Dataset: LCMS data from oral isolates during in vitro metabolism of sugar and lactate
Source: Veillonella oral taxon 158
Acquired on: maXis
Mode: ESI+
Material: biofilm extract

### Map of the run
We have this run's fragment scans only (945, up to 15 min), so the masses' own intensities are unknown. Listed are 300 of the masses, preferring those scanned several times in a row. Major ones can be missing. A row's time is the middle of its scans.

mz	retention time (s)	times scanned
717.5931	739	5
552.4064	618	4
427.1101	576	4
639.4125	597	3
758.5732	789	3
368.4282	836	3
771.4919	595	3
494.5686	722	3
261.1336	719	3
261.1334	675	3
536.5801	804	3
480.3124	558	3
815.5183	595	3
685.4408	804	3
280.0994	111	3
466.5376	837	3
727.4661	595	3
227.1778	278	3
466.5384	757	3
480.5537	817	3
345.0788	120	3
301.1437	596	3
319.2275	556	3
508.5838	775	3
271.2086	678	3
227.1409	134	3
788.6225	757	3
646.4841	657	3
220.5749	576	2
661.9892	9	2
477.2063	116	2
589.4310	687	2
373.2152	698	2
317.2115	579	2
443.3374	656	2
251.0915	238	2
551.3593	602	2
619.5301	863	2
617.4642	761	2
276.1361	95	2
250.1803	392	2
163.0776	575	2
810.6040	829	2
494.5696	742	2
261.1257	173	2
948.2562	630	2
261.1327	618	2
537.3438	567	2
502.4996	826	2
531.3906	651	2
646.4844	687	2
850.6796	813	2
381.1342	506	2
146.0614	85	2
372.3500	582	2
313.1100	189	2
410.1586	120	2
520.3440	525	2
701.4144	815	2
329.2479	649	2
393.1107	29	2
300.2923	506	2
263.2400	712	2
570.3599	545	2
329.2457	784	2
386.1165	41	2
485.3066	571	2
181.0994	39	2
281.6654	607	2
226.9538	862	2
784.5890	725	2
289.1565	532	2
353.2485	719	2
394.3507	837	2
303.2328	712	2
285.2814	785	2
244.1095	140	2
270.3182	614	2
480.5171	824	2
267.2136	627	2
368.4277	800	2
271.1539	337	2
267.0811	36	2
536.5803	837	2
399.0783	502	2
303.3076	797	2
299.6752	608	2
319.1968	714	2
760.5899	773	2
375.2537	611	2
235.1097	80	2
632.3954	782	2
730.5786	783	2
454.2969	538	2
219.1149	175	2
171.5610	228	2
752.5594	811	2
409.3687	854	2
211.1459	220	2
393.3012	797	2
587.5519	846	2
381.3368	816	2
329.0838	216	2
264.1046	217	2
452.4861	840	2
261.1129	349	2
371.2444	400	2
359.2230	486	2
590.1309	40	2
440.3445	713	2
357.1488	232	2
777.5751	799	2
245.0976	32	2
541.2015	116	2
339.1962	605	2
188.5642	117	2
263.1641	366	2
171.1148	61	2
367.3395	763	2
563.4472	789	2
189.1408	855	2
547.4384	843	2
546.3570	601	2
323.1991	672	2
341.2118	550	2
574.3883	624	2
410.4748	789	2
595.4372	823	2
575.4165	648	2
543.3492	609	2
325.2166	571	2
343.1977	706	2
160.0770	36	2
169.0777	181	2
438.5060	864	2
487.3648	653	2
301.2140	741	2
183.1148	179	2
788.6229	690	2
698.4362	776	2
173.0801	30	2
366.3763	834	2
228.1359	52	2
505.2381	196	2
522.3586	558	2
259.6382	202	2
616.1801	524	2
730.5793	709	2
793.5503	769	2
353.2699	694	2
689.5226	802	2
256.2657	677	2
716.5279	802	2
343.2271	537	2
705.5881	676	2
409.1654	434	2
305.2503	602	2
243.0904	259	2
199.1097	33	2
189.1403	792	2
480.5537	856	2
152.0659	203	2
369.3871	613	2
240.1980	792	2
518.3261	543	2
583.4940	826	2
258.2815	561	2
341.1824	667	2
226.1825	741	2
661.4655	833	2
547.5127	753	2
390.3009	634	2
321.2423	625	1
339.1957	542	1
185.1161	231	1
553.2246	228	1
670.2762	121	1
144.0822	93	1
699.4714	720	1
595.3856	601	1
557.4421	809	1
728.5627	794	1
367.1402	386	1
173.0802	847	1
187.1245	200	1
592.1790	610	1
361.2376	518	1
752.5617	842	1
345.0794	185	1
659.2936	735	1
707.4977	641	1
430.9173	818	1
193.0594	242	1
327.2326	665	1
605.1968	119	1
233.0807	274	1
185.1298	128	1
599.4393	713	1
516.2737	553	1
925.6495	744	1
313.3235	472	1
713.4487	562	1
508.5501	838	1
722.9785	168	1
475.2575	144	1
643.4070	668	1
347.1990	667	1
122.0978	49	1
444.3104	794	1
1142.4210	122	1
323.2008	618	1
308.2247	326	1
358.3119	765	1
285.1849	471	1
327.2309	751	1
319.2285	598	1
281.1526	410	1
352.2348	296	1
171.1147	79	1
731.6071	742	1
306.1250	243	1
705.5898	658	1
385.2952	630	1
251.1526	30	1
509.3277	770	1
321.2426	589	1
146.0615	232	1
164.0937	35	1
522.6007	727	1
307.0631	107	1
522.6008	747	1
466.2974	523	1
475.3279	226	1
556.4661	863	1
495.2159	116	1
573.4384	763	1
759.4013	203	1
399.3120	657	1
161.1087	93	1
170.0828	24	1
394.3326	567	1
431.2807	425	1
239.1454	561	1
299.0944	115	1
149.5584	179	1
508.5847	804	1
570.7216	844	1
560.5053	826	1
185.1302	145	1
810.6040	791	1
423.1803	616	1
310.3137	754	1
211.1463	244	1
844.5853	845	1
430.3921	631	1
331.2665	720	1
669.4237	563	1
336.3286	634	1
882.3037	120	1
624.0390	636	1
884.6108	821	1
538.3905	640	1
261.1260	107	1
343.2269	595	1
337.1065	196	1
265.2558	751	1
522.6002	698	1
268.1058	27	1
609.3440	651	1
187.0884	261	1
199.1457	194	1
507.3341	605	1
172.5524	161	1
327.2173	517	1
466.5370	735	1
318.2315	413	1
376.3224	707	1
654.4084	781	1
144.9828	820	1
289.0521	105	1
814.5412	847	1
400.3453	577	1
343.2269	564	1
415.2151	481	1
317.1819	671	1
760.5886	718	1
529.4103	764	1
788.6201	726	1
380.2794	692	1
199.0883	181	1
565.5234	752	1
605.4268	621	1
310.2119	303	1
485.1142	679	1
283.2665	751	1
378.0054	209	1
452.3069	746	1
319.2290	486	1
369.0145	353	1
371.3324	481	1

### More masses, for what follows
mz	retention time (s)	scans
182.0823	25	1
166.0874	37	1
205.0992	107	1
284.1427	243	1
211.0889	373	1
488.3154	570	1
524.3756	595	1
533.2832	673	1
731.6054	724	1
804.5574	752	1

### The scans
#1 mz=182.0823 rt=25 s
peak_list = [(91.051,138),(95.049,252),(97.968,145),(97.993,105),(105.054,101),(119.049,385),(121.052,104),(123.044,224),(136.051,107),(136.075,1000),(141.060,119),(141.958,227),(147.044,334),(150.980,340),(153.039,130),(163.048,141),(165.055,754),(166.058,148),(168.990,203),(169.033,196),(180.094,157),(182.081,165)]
[M+H]+ of C9H11NO3; best candidate, uncertain: Tyrosine, NC(Cc1ccc(O)cc1)C(=O)O.
Peak formulas, by exact mass:
  95.049 = C6H7O+
  105.054 = C4H9O3+
  119.049 = C8H7O+
  123.044 = C7H7O2+
  136.075 = C8H10NO+
  147.044 = C9H7O2+
  165.055 = C9H9O3+
  182.081 = C9H12NO3+ (precursor)
Chance of each structure for C9H11NO3 [M+H]+:
  57% Tyrosine, NC(Cc1ccc(O)cc1)C(=O)O
  43% something else

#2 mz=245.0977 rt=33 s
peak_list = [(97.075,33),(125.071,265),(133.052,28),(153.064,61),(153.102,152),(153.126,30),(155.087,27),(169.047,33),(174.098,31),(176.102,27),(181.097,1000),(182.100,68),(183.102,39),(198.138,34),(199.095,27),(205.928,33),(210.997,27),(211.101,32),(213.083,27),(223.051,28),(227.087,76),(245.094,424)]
Tentatively Cyclo(L-Pro-OMet), C[S+]([O-])CCC1NC(=O)C2CCCN2C1=O or a related isomer (C10H16N2O3S, [M+H]+). Class: Carboxylic acids and derivatives.
Peak formulas, by exact mass:
  125.071 = C6H9N2O+
  153.064 = C7H9N2O2+
  153.102 = C8H13N2O+
  181.097 = C9H13N2O2+
  227.087 = C10H15N2O2S+
  245.094 = C10H17N2O3S+ (precursor)

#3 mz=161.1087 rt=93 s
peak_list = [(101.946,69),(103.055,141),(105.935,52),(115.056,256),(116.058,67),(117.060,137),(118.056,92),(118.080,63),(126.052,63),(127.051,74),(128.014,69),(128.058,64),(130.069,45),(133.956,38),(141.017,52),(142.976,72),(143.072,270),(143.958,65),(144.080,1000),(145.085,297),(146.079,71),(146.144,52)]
[M+H]+ of C10H12N2, probably Tryptamine, NCCc1c[nH]c2ccccc12. Class: Indoles and derivatives.
Peak formulas, by exact mass:
  103.055 = C8H7+
  115.056 = C9H7+
  144.080 = C10H10N+
Chance of each structure for C10H12N2 [M+H]+:
  77% Tryptamine, NCCc1c[nH]c2ccccc12
  23% something else

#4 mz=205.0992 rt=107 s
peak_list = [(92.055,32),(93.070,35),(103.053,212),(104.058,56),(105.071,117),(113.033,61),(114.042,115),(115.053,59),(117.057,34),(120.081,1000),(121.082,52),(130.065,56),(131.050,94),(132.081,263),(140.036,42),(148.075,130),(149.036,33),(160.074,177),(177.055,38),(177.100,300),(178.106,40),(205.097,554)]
Tentatively O=C1CNC(=O)C(Cc2ccccc2)N1 or a related isomer (C11H12N2O2, [M+H]+). Class: Carboxylic acids and derivatives.
Peak formulas, by exact mass:
  103.053 = C8H7+
  105.071 = C8H9+
  113.033 = C4H5N2O2+
  115.053 = C9H7+
  120.081 = C8H10N+
  130.065 = C9H8N+
  131.050 = C9H7O+
  132.081 = C9H10N+
  148.075 = C9H10NO+
  160.074 = C10H10NO+
  177.100 = C10H13N2O+
  205.097 = C11H13N2O2+ (precursor)

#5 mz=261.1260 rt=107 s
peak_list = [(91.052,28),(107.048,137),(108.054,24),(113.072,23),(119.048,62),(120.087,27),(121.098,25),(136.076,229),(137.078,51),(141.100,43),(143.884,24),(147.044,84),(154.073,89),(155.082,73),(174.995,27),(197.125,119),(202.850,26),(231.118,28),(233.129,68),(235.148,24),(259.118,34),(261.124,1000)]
Tentatively cyclo(tyrosyl-prolyl), O=C1NC(Cc2ccc(O)cc2)C(=O)N2CCCC12 or a related isomer (C14H16N2O3, [M+H]+). Class: Carboxylic acids and derivatives.
Peak formulas, by exact mass:
  91.052 = C2H7N2O2+
  107.048 = C7H7O+
  113.072 = C5H9N2O+
  119.048 = C8H7O+
  136.076 = C8H10NO+
  141.100 = C7H13N2O+
  147.044 = C9H7O2+
  155.082 = C7H11N2O2+
  233.129 = C13H17N2O2+

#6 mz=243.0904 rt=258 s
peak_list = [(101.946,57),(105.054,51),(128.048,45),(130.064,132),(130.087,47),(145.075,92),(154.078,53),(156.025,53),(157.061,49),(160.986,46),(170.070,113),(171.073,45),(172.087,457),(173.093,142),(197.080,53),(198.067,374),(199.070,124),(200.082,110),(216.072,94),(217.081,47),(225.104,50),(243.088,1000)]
[M+H]+ of C12H10N4O2; best candidate, uncertain: lumichrome, Cc1cc2nc3[nH]c(=O)[nH]c(=O)c3nc2cc1C.
Peak formulas, by exact mass:
  128.048 = C9H6N+
  130.064 = C9H8N+
  145.075 = C9H9N2+
  170.070 = C10H8N3+
  172.087 = C10H10N3+
  197.080 = C11H9N4+
  198.067 = C11H8N3O+
  200.082 = C11H10N3O+
  243.088 = C12H11N4O2+ (precursor)
Chance of each structure for C12H10N4O2 [M+H]+:
  61% lumichrome, Cc1cc2nc3[nH]c(=O)[nH]c(=O)c3nc2cc1C
  39% something else

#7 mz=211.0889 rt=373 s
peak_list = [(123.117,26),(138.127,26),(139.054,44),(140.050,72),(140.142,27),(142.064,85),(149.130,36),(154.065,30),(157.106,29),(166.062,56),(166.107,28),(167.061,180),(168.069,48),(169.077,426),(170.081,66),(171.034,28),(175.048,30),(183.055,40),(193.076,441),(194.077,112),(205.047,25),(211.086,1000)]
[M+H]+ of C13H10N2O, probably 1-acetyl beta carboline, CC(=O)c1nccc2c1[nH]c1ccccc12.
Peak formulas, by exact mass:
  139.054 = C11H7+
  140.050 = C10H6N+
  142.064 = C10H8N+
  154.065 = C11H8N+
  167.061 = C11H7N2+
  169.077 = C11H9N2+
  183.055 = C11H7N2O+
  193.076 = C13H9N2+
  211.086 = C13H11N2O+ (precursor)
Chance of each structure for C13H10N2O [M+H]+:
  89% 1-acetyl beta carboline, CC(=O)c1nccc2c1[nH]c1ccccc12
  11% something else

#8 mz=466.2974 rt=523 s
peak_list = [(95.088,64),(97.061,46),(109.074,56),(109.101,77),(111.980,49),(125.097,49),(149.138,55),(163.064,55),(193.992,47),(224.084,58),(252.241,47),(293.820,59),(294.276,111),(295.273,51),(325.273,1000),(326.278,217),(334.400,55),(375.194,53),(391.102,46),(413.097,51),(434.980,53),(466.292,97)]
Lipid: LPE 17:1 (C22H44NO7P, [M+H]+).
Peak formulas, by exact mass:
  109.101 = C8H13+
  125.097 = C8H13O+
  294.276 = C19H36NO+
  325.273 = C20H37O3+
  466.292 = C22H45NO7P+ (precursor)

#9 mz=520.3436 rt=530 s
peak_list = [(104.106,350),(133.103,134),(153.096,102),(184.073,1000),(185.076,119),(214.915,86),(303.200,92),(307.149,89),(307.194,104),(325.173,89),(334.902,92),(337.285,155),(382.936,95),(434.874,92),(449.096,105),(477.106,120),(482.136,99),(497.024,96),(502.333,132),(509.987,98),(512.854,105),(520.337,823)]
Level 3: LPC 18:2 | C26H50NO7P | [M+H]+.
Peak formulas, by exact mass:
  104.106 = C5H14NO+
  184.073 = C5H15NO4P+
  325.173 = C14H30O6P+
  502.333 = C26H49NO6P+
  520.337 = C26H51NO7P+ (precursor)

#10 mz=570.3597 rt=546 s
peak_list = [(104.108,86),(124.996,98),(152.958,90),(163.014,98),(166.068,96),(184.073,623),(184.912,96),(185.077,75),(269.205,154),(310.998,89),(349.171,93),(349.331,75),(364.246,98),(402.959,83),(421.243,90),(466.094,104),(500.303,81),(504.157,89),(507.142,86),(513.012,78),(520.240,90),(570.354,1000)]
[M+H]+ of LPC 22:5, C30H52NO7P (rule-based lipid annotation). The chain is known only by its carbons and double bonds.
Peak formulas, by exact mass:
  104.108 = C5H14NO+
  152.958 = C2H2O6P+
  163.014 = C5H8O4P+
  364.246 = C21H34NO4+
  570.354 = C30H53NO7P+ (precursor)

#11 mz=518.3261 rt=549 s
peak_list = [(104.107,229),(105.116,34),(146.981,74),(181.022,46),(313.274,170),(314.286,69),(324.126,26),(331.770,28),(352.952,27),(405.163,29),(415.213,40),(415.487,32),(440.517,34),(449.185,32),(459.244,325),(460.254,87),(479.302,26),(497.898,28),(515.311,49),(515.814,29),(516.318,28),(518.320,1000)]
Likely the lipid LPC 16:0 (C24H50NO7P, [M+Na]+).
Peak formulas, by exact mass:
  104.107 = C5H14NO+
  146.981 = C2H5NaO4P+
  181.022 = C3H11NaO5P+
  313.274 = C19H37O3+
  314.286 = C22H36N+
  459.244 = C21H41NaO7P+

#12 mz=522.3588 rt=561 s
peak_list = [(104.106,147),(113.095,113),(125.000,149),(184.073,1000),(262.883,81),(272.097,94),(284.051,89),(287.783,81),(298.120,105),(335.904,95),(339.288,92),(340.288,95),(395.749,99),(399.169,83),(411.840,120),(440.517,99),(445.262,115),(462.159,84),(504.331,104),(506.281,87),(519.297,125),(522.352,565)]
lysophosphatidylcholine; LPC 18:1; C26H52NO7P; [M+H]+. The chain is known only by its carbons and double bonds.
Peak formulas, by exact mass:
  104.106 = C5H14NO+
  113.095 = C7H13O+
  125.000 = C2H6O4P+
  339.288 = C21H39O3+
  522.352 = C26H53NO7P+ (precursor)

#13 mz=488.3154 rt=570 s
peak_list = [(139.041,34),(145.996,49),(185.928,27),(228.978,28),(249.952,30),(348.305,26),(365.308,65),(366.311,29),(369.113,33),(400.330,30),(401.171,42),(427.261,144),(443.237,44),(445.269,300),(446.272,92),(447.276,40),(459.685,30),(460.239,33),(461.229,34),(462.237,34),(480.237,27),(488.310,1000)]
Tentatively the lipid LPE O-18:1 (C23H48NO6P, [M+Na]+).
Peak formulas, by exact mass:
  145.996 = C2H6NNaO3P+
  427.261 = C21H41NaO5P+
  445.269 = C21H43NaO6P+
  488.310 = C23H48NNaO6P+ (precursor)

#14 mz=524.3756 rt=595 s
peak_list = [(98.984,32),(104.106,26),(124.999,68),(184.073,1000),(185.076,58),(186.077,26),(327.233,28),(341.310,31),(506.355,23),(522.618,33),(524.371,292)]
Lipid: LPC 18:0 (C26H54NO7P, [M+H]+).
Peak formulas, by exact mass:
  124.999 = C2H6O4P+
  524.371 = C26H55NO7P+ (precursor)

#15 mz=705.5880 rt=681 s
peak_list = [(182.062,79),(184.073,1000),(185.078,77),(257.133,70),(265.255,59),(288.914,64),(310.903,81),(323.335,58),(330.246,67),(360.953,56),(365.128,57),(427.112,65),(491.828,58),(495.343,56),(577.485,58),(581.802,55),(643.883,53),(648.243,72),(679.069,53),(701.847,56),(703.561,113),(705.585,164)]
Likely the lipid SM 34:0;O2 (C39H81N2O6P, [M+H]+).
Peak formulas, by exact mass:
  184.073 = C5H15NO4P+
  705.585 = C39H82N2O6P+ (precursor)

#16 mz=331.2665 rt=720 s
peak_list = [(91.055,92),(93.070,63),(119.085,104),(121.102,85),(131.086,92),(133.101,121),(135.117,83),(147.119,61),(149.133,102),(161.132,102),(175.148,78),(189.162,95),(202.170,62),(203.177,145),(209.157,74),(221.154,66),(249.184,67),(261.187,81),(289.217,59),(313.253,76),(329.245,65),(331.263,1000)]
Tentatively the lipid FA 22:5 (C22H34O2, [M+H]+).
Peak formulas, by exact mass:
  91.055 = C7H7+
  93.070 = C7H9+
  119.085 = C9H11+
  121.102 = C9H13+
  131.086 = C10H11+
  133.101 = C10H13+
  135.117 = C10H15+
  149.133 = C11H17+
  161.132 = C12H17+
  175.148 = C13H19+
  189.162 = C14H21+
  203.177 = C15H23+
  221.154 = C14H21O2+
  249.184 = C16H25O2+
  261.187 = C17H25O2+
  289.217 = C19H29O2+
  313.253 = C22H33O+
  331.263 = C22H35O2+ (precursor)

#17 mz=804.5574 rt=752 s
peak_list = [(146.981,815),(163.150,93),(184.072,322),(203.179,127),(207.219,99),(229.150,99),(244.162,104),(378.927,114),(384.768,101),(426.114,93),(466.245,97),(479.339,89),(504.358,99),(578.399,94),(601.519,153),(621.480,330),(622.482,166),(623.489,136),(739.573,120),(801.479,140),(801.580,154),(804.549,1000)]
Likely the lipid PC 36:4 (C44H80NO8P, [M+Na]+). Another ion of the same compound would help confirm this.
Peak formulas, by exact mass:
  146.981 = C2H5NaO4P+
  163.150 = C12H19+
  203.179 = C15H23+
  804.549 = C44H80NNaO8P+ (precursor)

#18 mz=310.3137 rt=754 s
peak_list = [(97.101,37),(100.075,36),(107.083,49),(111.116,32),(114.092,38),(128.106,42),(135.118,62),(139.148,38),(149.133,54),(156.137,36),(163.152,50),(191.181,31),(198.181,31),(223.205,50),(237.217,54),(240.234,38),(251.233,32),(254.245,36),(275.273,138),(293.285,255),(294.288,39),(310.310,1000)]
Likely the lipid FA 20:1 amide (C20H39NO, [M+H]+).
Peak formulas, by exact mass:
  97.101 = C7H13+
  100.075 = C5H10NO+
  111.116 = C8H15+
  114.092 = C6H12NO+
  128.106 = C7H14NO+
  135.118 = C10H15+
  139.148 = C10H19+
  149.133 = C11H17+
  156.137 = C9H18NO+
  223.205 = C15H27O+
  240.234 = C15H30NO+
  254.245 = C16H32NO+
  275.273 = C20H35+
  293.285 = C20H37O+
  310.310 = C20H40NO+ (precursor)

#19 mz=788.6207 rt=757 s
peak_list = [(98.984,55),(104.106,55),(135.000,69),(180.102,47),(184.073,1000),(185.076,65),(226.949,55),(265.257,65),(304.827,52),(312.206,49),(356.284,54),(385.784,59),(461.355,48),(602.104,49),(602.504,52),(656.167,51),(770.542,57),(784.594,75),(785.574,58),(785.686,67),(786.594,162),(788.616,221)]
phosphatidylcholine; PC 36:1; C44H86NO8P; [M+H]+. Only the total of carbons and double bonds is known.
Peak formulas, by exact mass:
  98.984 = H4O4P+
  104.106 = C5H14NO+
  180.102 = C10H14NO2+
  788.616 = C44H87NO8P+ (precursor)

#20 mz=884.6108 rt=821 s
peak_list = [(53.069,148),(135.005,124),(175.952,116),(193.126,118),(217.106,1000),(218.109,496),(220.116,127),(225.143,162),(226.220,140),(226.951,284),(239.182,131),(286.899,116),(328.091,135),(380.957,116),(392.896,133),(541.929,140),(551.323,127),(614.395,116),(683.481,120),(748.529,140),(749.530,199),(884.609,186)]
Tentatively the lipid Hex2Cer 34:1;O2 (C46H87NO13, [M+Na]+). Another ion of the same compound would help confirm this.
Peak formulas, by exact mass:
  135.005 = C5H4NaO3+
  225.143 = C11H22NaO3+
  239.182 = C18H23+
  551.323 = C28H48NaO9+
  614.395 = C32H56NO10+
  884.609 = C46H87NNaO13+ (precursor)

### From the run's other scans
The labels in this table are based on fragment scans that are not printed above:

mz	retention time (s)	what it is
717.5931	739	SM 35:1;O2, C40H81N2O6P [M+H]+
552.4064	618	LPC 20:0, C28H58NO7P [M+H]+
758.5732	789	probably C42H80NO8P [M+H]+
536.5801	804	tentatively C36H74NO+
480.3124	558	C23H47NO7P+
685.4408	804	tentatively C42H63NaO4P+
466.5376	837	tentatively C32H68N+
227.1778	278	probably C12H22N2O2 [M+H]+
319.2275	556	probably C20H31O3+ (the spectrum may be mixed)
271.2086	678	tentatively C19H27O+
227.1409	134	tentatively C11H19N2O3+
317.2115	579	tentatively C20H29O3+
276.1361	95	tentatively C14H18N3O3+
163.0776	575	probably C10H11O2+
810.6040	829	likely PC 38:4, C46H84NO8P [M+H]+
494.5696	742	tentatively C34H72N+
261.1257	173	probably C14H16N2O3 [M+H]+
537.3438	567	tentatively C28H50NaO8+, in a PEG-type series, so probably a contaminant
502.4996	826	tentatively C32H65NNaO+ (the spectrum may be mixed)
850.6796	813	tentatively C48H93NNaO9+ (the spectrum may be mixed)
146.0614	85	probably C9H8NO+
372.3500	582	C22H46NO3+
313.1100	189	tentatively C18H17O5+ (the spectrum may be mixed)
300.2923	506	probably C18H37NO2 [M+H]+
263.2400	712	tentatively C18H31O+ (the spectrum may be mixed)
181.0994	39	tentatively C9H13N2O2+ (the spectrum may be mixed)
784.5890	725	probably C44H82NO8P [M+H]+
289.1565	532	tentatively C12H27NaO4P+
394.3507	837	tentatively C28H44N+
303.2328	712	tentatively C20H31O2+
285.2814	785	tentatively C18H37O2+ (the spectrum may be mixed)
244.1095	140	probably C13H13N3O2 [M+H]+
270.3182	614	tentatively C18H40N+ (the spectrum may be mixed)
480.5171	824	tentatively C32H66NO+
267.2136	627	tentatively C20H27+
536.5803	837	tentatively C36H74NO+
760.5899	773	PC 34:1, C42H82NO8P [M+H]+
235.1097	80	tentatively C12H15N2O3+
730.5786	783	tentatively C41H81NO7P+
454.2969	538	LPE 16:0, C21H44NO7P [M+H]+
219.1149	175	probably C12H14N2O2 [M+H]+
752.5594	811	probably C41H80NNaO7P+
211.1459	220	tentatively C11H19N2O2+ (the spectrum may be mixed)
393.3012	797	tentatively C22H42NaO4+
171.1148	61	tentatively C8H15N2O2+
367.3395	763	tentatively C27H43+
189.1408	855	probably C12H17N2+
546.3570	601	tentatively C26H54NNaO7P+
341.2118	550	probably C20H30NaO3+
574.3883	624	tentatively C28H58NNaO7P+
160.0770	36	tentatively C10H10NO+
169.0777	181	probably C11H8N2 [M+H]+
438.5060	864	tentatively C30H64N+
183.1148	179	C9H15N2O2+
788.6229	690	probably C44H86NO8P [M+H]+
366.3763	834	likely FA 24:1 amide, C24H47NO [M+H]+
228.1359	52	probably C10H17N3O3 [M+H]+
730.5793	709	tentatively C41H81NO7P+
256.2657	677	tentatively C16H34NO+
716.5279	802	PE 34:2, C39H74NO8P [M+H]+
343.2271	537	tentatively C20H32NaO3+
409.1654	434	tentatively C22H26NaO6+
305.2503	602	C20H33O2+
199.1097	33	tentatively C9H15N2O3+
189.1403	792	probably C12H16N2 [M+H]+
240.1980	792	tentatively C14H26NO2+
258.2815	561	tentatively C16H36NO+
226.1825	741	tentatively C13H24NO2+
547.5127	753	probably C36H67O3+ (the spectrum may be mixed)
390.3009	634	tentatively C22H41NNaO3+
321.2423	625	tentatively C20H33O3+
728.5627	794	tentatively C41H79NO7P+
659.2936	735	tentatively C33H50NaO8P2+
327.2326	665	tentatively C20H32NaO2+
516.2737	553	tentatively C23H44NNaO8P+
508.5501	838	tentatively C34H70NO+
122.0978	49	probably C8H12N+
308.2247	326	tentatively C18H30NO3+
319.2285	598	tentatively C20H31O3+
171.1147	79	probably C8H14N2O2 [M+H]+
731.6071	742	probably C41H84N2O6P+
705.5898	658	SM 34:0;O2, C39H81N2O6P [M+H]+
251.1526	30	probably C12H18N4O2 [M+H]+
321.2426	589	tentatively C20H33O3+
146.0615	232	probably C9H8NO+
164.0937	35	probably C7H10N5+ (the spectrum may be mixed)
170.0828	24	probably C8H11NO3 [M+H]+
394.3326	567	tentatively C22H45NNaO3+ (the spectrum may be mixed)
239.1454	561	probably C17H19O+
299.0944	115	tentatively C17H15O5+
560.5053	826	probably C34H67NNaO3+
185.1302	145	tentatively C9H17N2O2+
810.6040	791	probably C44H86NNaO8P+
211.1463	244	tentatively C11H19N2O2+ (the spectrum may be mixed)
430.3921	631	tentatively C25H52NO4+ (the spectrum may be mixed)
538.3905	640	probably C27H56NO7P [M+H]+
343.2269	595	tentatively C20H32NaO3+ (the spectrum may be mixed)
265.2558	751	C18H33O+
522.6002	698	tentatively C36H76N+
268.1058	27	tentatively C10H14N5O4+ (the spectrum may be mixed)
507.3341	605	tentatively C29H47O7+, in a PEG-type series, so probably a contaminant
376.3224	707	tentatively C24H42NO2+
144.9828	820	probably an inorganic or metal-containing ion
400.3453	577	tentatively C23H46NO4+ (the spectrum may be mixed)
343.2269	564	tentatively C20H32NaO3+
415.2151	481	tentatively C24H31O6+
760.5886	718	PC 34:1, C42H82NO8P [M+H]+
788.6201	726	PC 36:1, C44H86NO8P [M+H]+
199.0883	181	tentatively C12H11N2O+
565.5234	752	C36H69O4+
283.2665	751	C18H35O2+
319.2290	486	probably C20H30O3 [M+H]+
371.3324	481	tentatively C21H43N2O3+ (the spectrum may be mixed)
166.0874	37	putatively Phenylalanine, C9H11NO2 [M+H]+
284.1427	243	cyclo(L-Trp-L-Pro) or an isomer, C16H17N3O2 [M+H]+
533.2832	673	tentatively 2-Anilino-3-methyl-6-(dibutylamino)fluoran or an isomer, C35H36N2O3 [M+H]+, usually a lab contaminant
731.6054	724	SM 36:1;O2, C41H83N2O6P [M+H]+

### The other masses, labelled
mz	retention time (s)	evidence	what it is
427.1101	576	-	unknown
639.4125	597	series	probably an ethoxylated polymer, in a series 44.026 Da apart in neutral mass
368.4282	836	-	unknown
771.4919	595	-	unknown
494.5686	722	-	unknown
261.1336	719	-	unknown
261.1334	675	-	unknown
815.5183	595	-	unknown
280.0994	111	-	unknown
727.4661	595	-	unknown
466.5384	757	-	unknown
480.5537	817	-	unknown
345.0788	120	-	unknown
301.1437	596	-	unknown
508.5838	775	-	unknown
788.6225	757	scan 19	PC 36:1, C44H86NO8P [M+H]+
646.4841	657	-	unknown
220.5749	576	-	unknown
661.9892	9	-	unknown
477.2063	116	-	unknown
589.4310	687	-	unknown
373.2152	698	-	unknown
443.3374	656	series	probably an ethoxylated polymer, in a series 44.026 Da apart in neutral mass
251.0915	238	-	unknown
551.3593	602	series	probably an ethoxylated polymer, in a series 44.026 Da apart in neutral mass
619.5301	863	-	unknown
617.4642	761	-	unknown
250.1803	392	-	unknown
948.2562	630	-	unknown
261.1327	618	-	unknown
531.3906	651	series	probably an ethoxylated polymer, in a series 44.026 Da apart in neutral mass
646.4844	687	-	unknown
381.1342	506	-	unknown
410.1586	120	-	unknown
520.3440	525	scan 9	LPC 18:2, C26H50NO7P [M+H]+
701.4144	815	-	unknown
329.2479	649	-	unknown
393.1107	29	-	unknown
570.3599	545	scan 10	LPC 22:5, C30H52NO7P [M+H]+
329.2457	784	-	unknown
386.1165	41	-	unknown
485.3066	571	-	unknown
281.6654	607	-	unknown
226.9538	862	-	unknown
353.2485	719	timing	probably [M+Na]+ of the molecule that gives 331.2665 (tentatively FA 22:5)
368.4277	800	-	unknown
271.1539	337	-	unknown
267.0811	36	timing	probably [M+Na]+ of the molecule that gives 245.0976 (tentatively Cyclo(L-Pro-OMet) or an isomer)
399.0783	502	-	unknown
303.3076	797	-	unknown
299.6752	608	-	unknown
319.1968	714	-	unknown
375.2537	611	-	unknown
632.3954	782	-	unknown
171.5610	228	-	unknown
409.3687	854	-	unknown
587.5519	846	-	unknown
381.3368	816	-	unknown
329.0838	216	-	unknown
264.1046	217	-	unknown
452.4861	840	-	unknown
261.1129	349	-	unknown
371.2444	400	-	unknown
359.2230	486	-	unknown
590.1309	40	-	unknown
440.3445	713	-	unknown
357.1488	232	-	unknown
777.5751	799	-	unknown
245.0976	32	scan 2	tentatively Cyclo(L-Pro-OMet) or an isomer, C10H16N2O3S [M+H]+
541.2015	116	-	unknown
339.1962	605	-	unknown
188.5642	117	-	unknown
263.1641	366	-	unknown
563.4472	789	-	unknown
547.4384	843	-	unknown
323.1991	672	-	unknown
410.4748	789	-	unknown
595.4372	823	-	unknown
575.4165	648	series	probably an ethoxylated polymer, in a series 44.026 Da apart in neutral mass
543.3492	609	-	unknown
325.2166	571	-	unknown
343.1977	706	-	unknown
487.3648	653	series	probably an ethoxylated polymer, in a series 44.026 Da apart in neutral mass
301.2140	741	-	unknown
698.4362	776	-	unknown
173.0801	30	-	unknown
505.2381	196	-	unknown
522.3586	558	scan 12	LPC 18:1, C26H52NO7P [M+H]+
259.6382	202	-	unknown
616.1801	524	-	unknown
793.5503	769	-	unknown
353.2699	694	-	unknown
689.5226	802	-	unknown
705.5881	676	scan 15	likely SM 34:0;O2, C39H81N2O6P [M+H]+
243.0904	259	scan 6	tentatively lumichrome, C12H10N4O2 [M+H]+
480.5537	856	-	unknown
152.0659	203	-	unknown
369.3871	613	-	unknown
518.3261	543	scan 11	likely LPC 16:0, C24H50NO7P [M+Na]+
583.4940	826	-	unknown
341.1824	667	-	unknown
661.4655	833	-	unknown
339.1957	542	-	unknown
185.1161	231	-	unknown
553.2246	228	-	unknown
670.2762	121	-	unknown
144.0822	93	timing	probably [M+H-NH3]+ of the molecule that gives 161.1087 (likely Tryptamine)
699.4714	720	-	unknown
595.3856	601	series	probably an ethoxylated polymer, in a series 44.026 Da apart in neutral mass
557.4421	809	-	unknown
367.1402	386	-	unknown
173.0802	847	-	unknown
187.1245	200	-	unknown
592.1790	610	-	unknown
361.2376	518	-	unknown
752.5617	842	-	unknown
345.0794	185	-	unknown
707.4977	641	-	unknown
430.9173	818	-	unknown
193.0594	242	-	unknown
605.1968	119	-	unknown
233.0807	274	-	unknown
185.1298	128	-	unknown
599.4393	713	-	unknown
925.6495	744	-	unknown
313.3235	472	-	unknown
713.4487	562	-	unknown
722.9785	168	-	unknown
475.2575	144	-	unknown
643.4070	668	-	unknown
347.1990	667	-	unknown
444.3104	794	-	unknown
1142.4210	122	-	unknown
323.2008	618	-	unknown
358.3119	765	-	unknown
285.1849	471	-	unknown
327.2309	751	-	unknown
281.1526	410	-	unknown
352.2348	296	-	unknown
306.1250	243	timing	probably [M+Na]+ of the molecule that gives 284.1427 (cyclo(L-Trp-L-Pro) or an isomer)
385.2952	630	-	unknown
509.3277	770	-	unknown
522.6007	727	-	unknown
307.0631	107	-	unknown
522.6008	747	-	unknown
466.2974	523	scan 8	LPE 17:1, C22H44NO7P [M+H]+
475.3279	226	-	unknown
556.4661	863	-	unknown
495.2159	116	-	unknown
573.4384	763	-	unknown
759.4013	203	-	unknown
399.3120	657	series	probably an ethoxylated polymer, in a series 44.026 Da apart in neutral mass
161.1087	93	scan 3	likely Tryptamine, C10H12N2 [M+H]+
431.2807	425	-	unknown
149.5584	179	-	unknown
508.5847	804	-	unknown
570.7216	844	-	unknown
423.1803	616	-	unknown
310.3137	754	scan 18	likely FA 20:1 amide, C20H39NO [M+H]+, usually a lab contaminant
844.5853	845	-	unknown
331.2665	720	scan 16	tentatively FA 22:5, C22H34O2 [M+H]+
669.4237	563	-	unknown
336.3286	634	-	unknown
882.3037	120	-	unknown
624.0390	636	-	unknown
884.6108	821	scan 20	tentatively Hex2Cer 34:1;O2, C46H87NO13 [M+Na]+
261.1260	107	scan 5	tentatively cyclo(tyrosyl-prolyl) or an isomer, C14H16N2O3 [M+H]+
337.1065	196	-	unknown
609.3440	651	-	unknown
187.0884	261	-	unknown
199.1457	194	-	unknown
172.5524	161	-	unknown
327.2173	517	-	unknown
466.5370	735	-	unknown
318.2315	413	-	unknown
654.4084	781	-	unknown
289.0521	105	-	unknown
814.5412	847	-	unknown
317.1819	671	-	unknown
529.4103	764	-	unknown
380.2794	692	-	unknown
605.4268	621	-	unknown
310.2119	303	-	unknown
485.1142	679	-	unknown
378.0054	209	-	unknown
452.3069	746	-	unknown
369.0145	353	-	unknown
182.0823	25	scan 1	tentatively Tyrosine, C9H11NO3 [M+H]+
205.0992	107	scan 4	tentatively O=C1CNC(=O)C(Cc2ccccc2)N1 or an isomer, C11H12N2O2 [M+H]+
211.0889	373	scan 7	likely 1-acetyl beta carboline, C13H10N2O [M+H]+
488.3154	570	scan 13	tentatively LPE O-18:1, C23H48NO6P [M+Na]+
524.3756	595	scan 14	LPC 18:0, C26H54NO7P [M+H]+
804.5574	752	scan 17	likely PC 36:4, C44H80NO8P [M+Na]+

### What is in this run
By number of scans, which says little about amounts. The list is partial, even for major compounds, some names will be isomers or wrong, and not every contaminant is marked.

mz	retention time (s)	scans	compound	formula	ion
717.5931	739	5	SM 35:1;O2	C40H81N2O6P	[M+H]+
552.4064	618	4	LPC 20:0	C28H58NO7P	[M+H]+
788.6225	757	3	PC 36:1	C44H86NO8P	[M+H]+
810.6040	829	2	likely PC 38:4	C46H84NO8P	[M+H]+
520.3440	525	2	LPC 18:2	C26H50NO7P	[M+H]+
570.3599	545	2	LPC 22:5	C30H52NO7P	[M+H]+
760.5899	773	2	PC 34:1	C42H82NO8P	[M+H]+
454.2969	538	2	LPE 16:0	C21H44NO7P	[M+H]+
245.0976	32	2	tentatively Cyclo(L-Pro-OMet) or an isomer	C10H16N2O3S	[M+H]+
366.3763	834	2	likely FA 24:1 amide	C24H47NO	[M+H]+
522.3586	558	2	LPC 18:1	C26H52NO7P	[M+H]+
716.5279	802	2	PE 34:2	C39H74NO8P	[M+H]+
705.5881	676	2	likely SM 34:0;O2	C39H81N2O6P	[M+H]+
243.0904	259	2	tentatively lumichrome	C12H10N4O2	[M+H]+
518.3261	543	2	likely LPC 16:0	C24H50NO7P	[M+Na]+
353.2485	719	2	tentatively FA 22:5	C22H34O2	probably [M+Na]+
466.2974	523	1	LPE 17:1	C22H44NO7P	[M+H]+
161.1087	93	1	likely Tryptamine	C10H12N2	[M+H]+
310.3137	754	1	likely FA 20:1 amide, usually a lab contaminant	C20H39NO	[M+H]+
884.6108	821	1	tentatively Hex2Cer 34:1;O2	C46H87NO13	[M+Na]+
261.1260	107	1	tentatively cyclo(tyrosyl-prolyl) or an isomer	C14H16N2O3	[M+H]+
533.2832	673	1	tentatively 2-Anilino-3-methyl-6-(dibutylamino)fluoran or an isomer, usually a lab contaminant	C35H36N2O3	[M+H]+
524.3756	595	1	LPC 18:0	C26H54NO7P	[M+H]+
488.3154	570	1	tentatively LPE O-18:1	C23H48NO6P	[M+Na]+
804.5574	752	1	likely PC 36:4	C44H80NO8P	[M+Na]+
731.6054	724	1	SM 36:1;O2	C41H83N2O6P	[M+H]+
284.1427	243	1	cyclo(L-Trp-L-Pro) or an isomer	C16H17N3O2	[M+H]+
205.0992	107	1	tentatively O=C1CNC(=O)C(Cc2ccccc2)N1 or an isomer	C11H12N2O2	[M+H]+
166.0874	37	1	putatively Phenylalanine	C9H11NO2	[M+H]+
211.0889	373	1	likely 1-acetyl beta carboline	C13H10N2O	[M+H]+
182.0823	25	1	tentatively Tyrosine	C9H11NO3	[M+H]+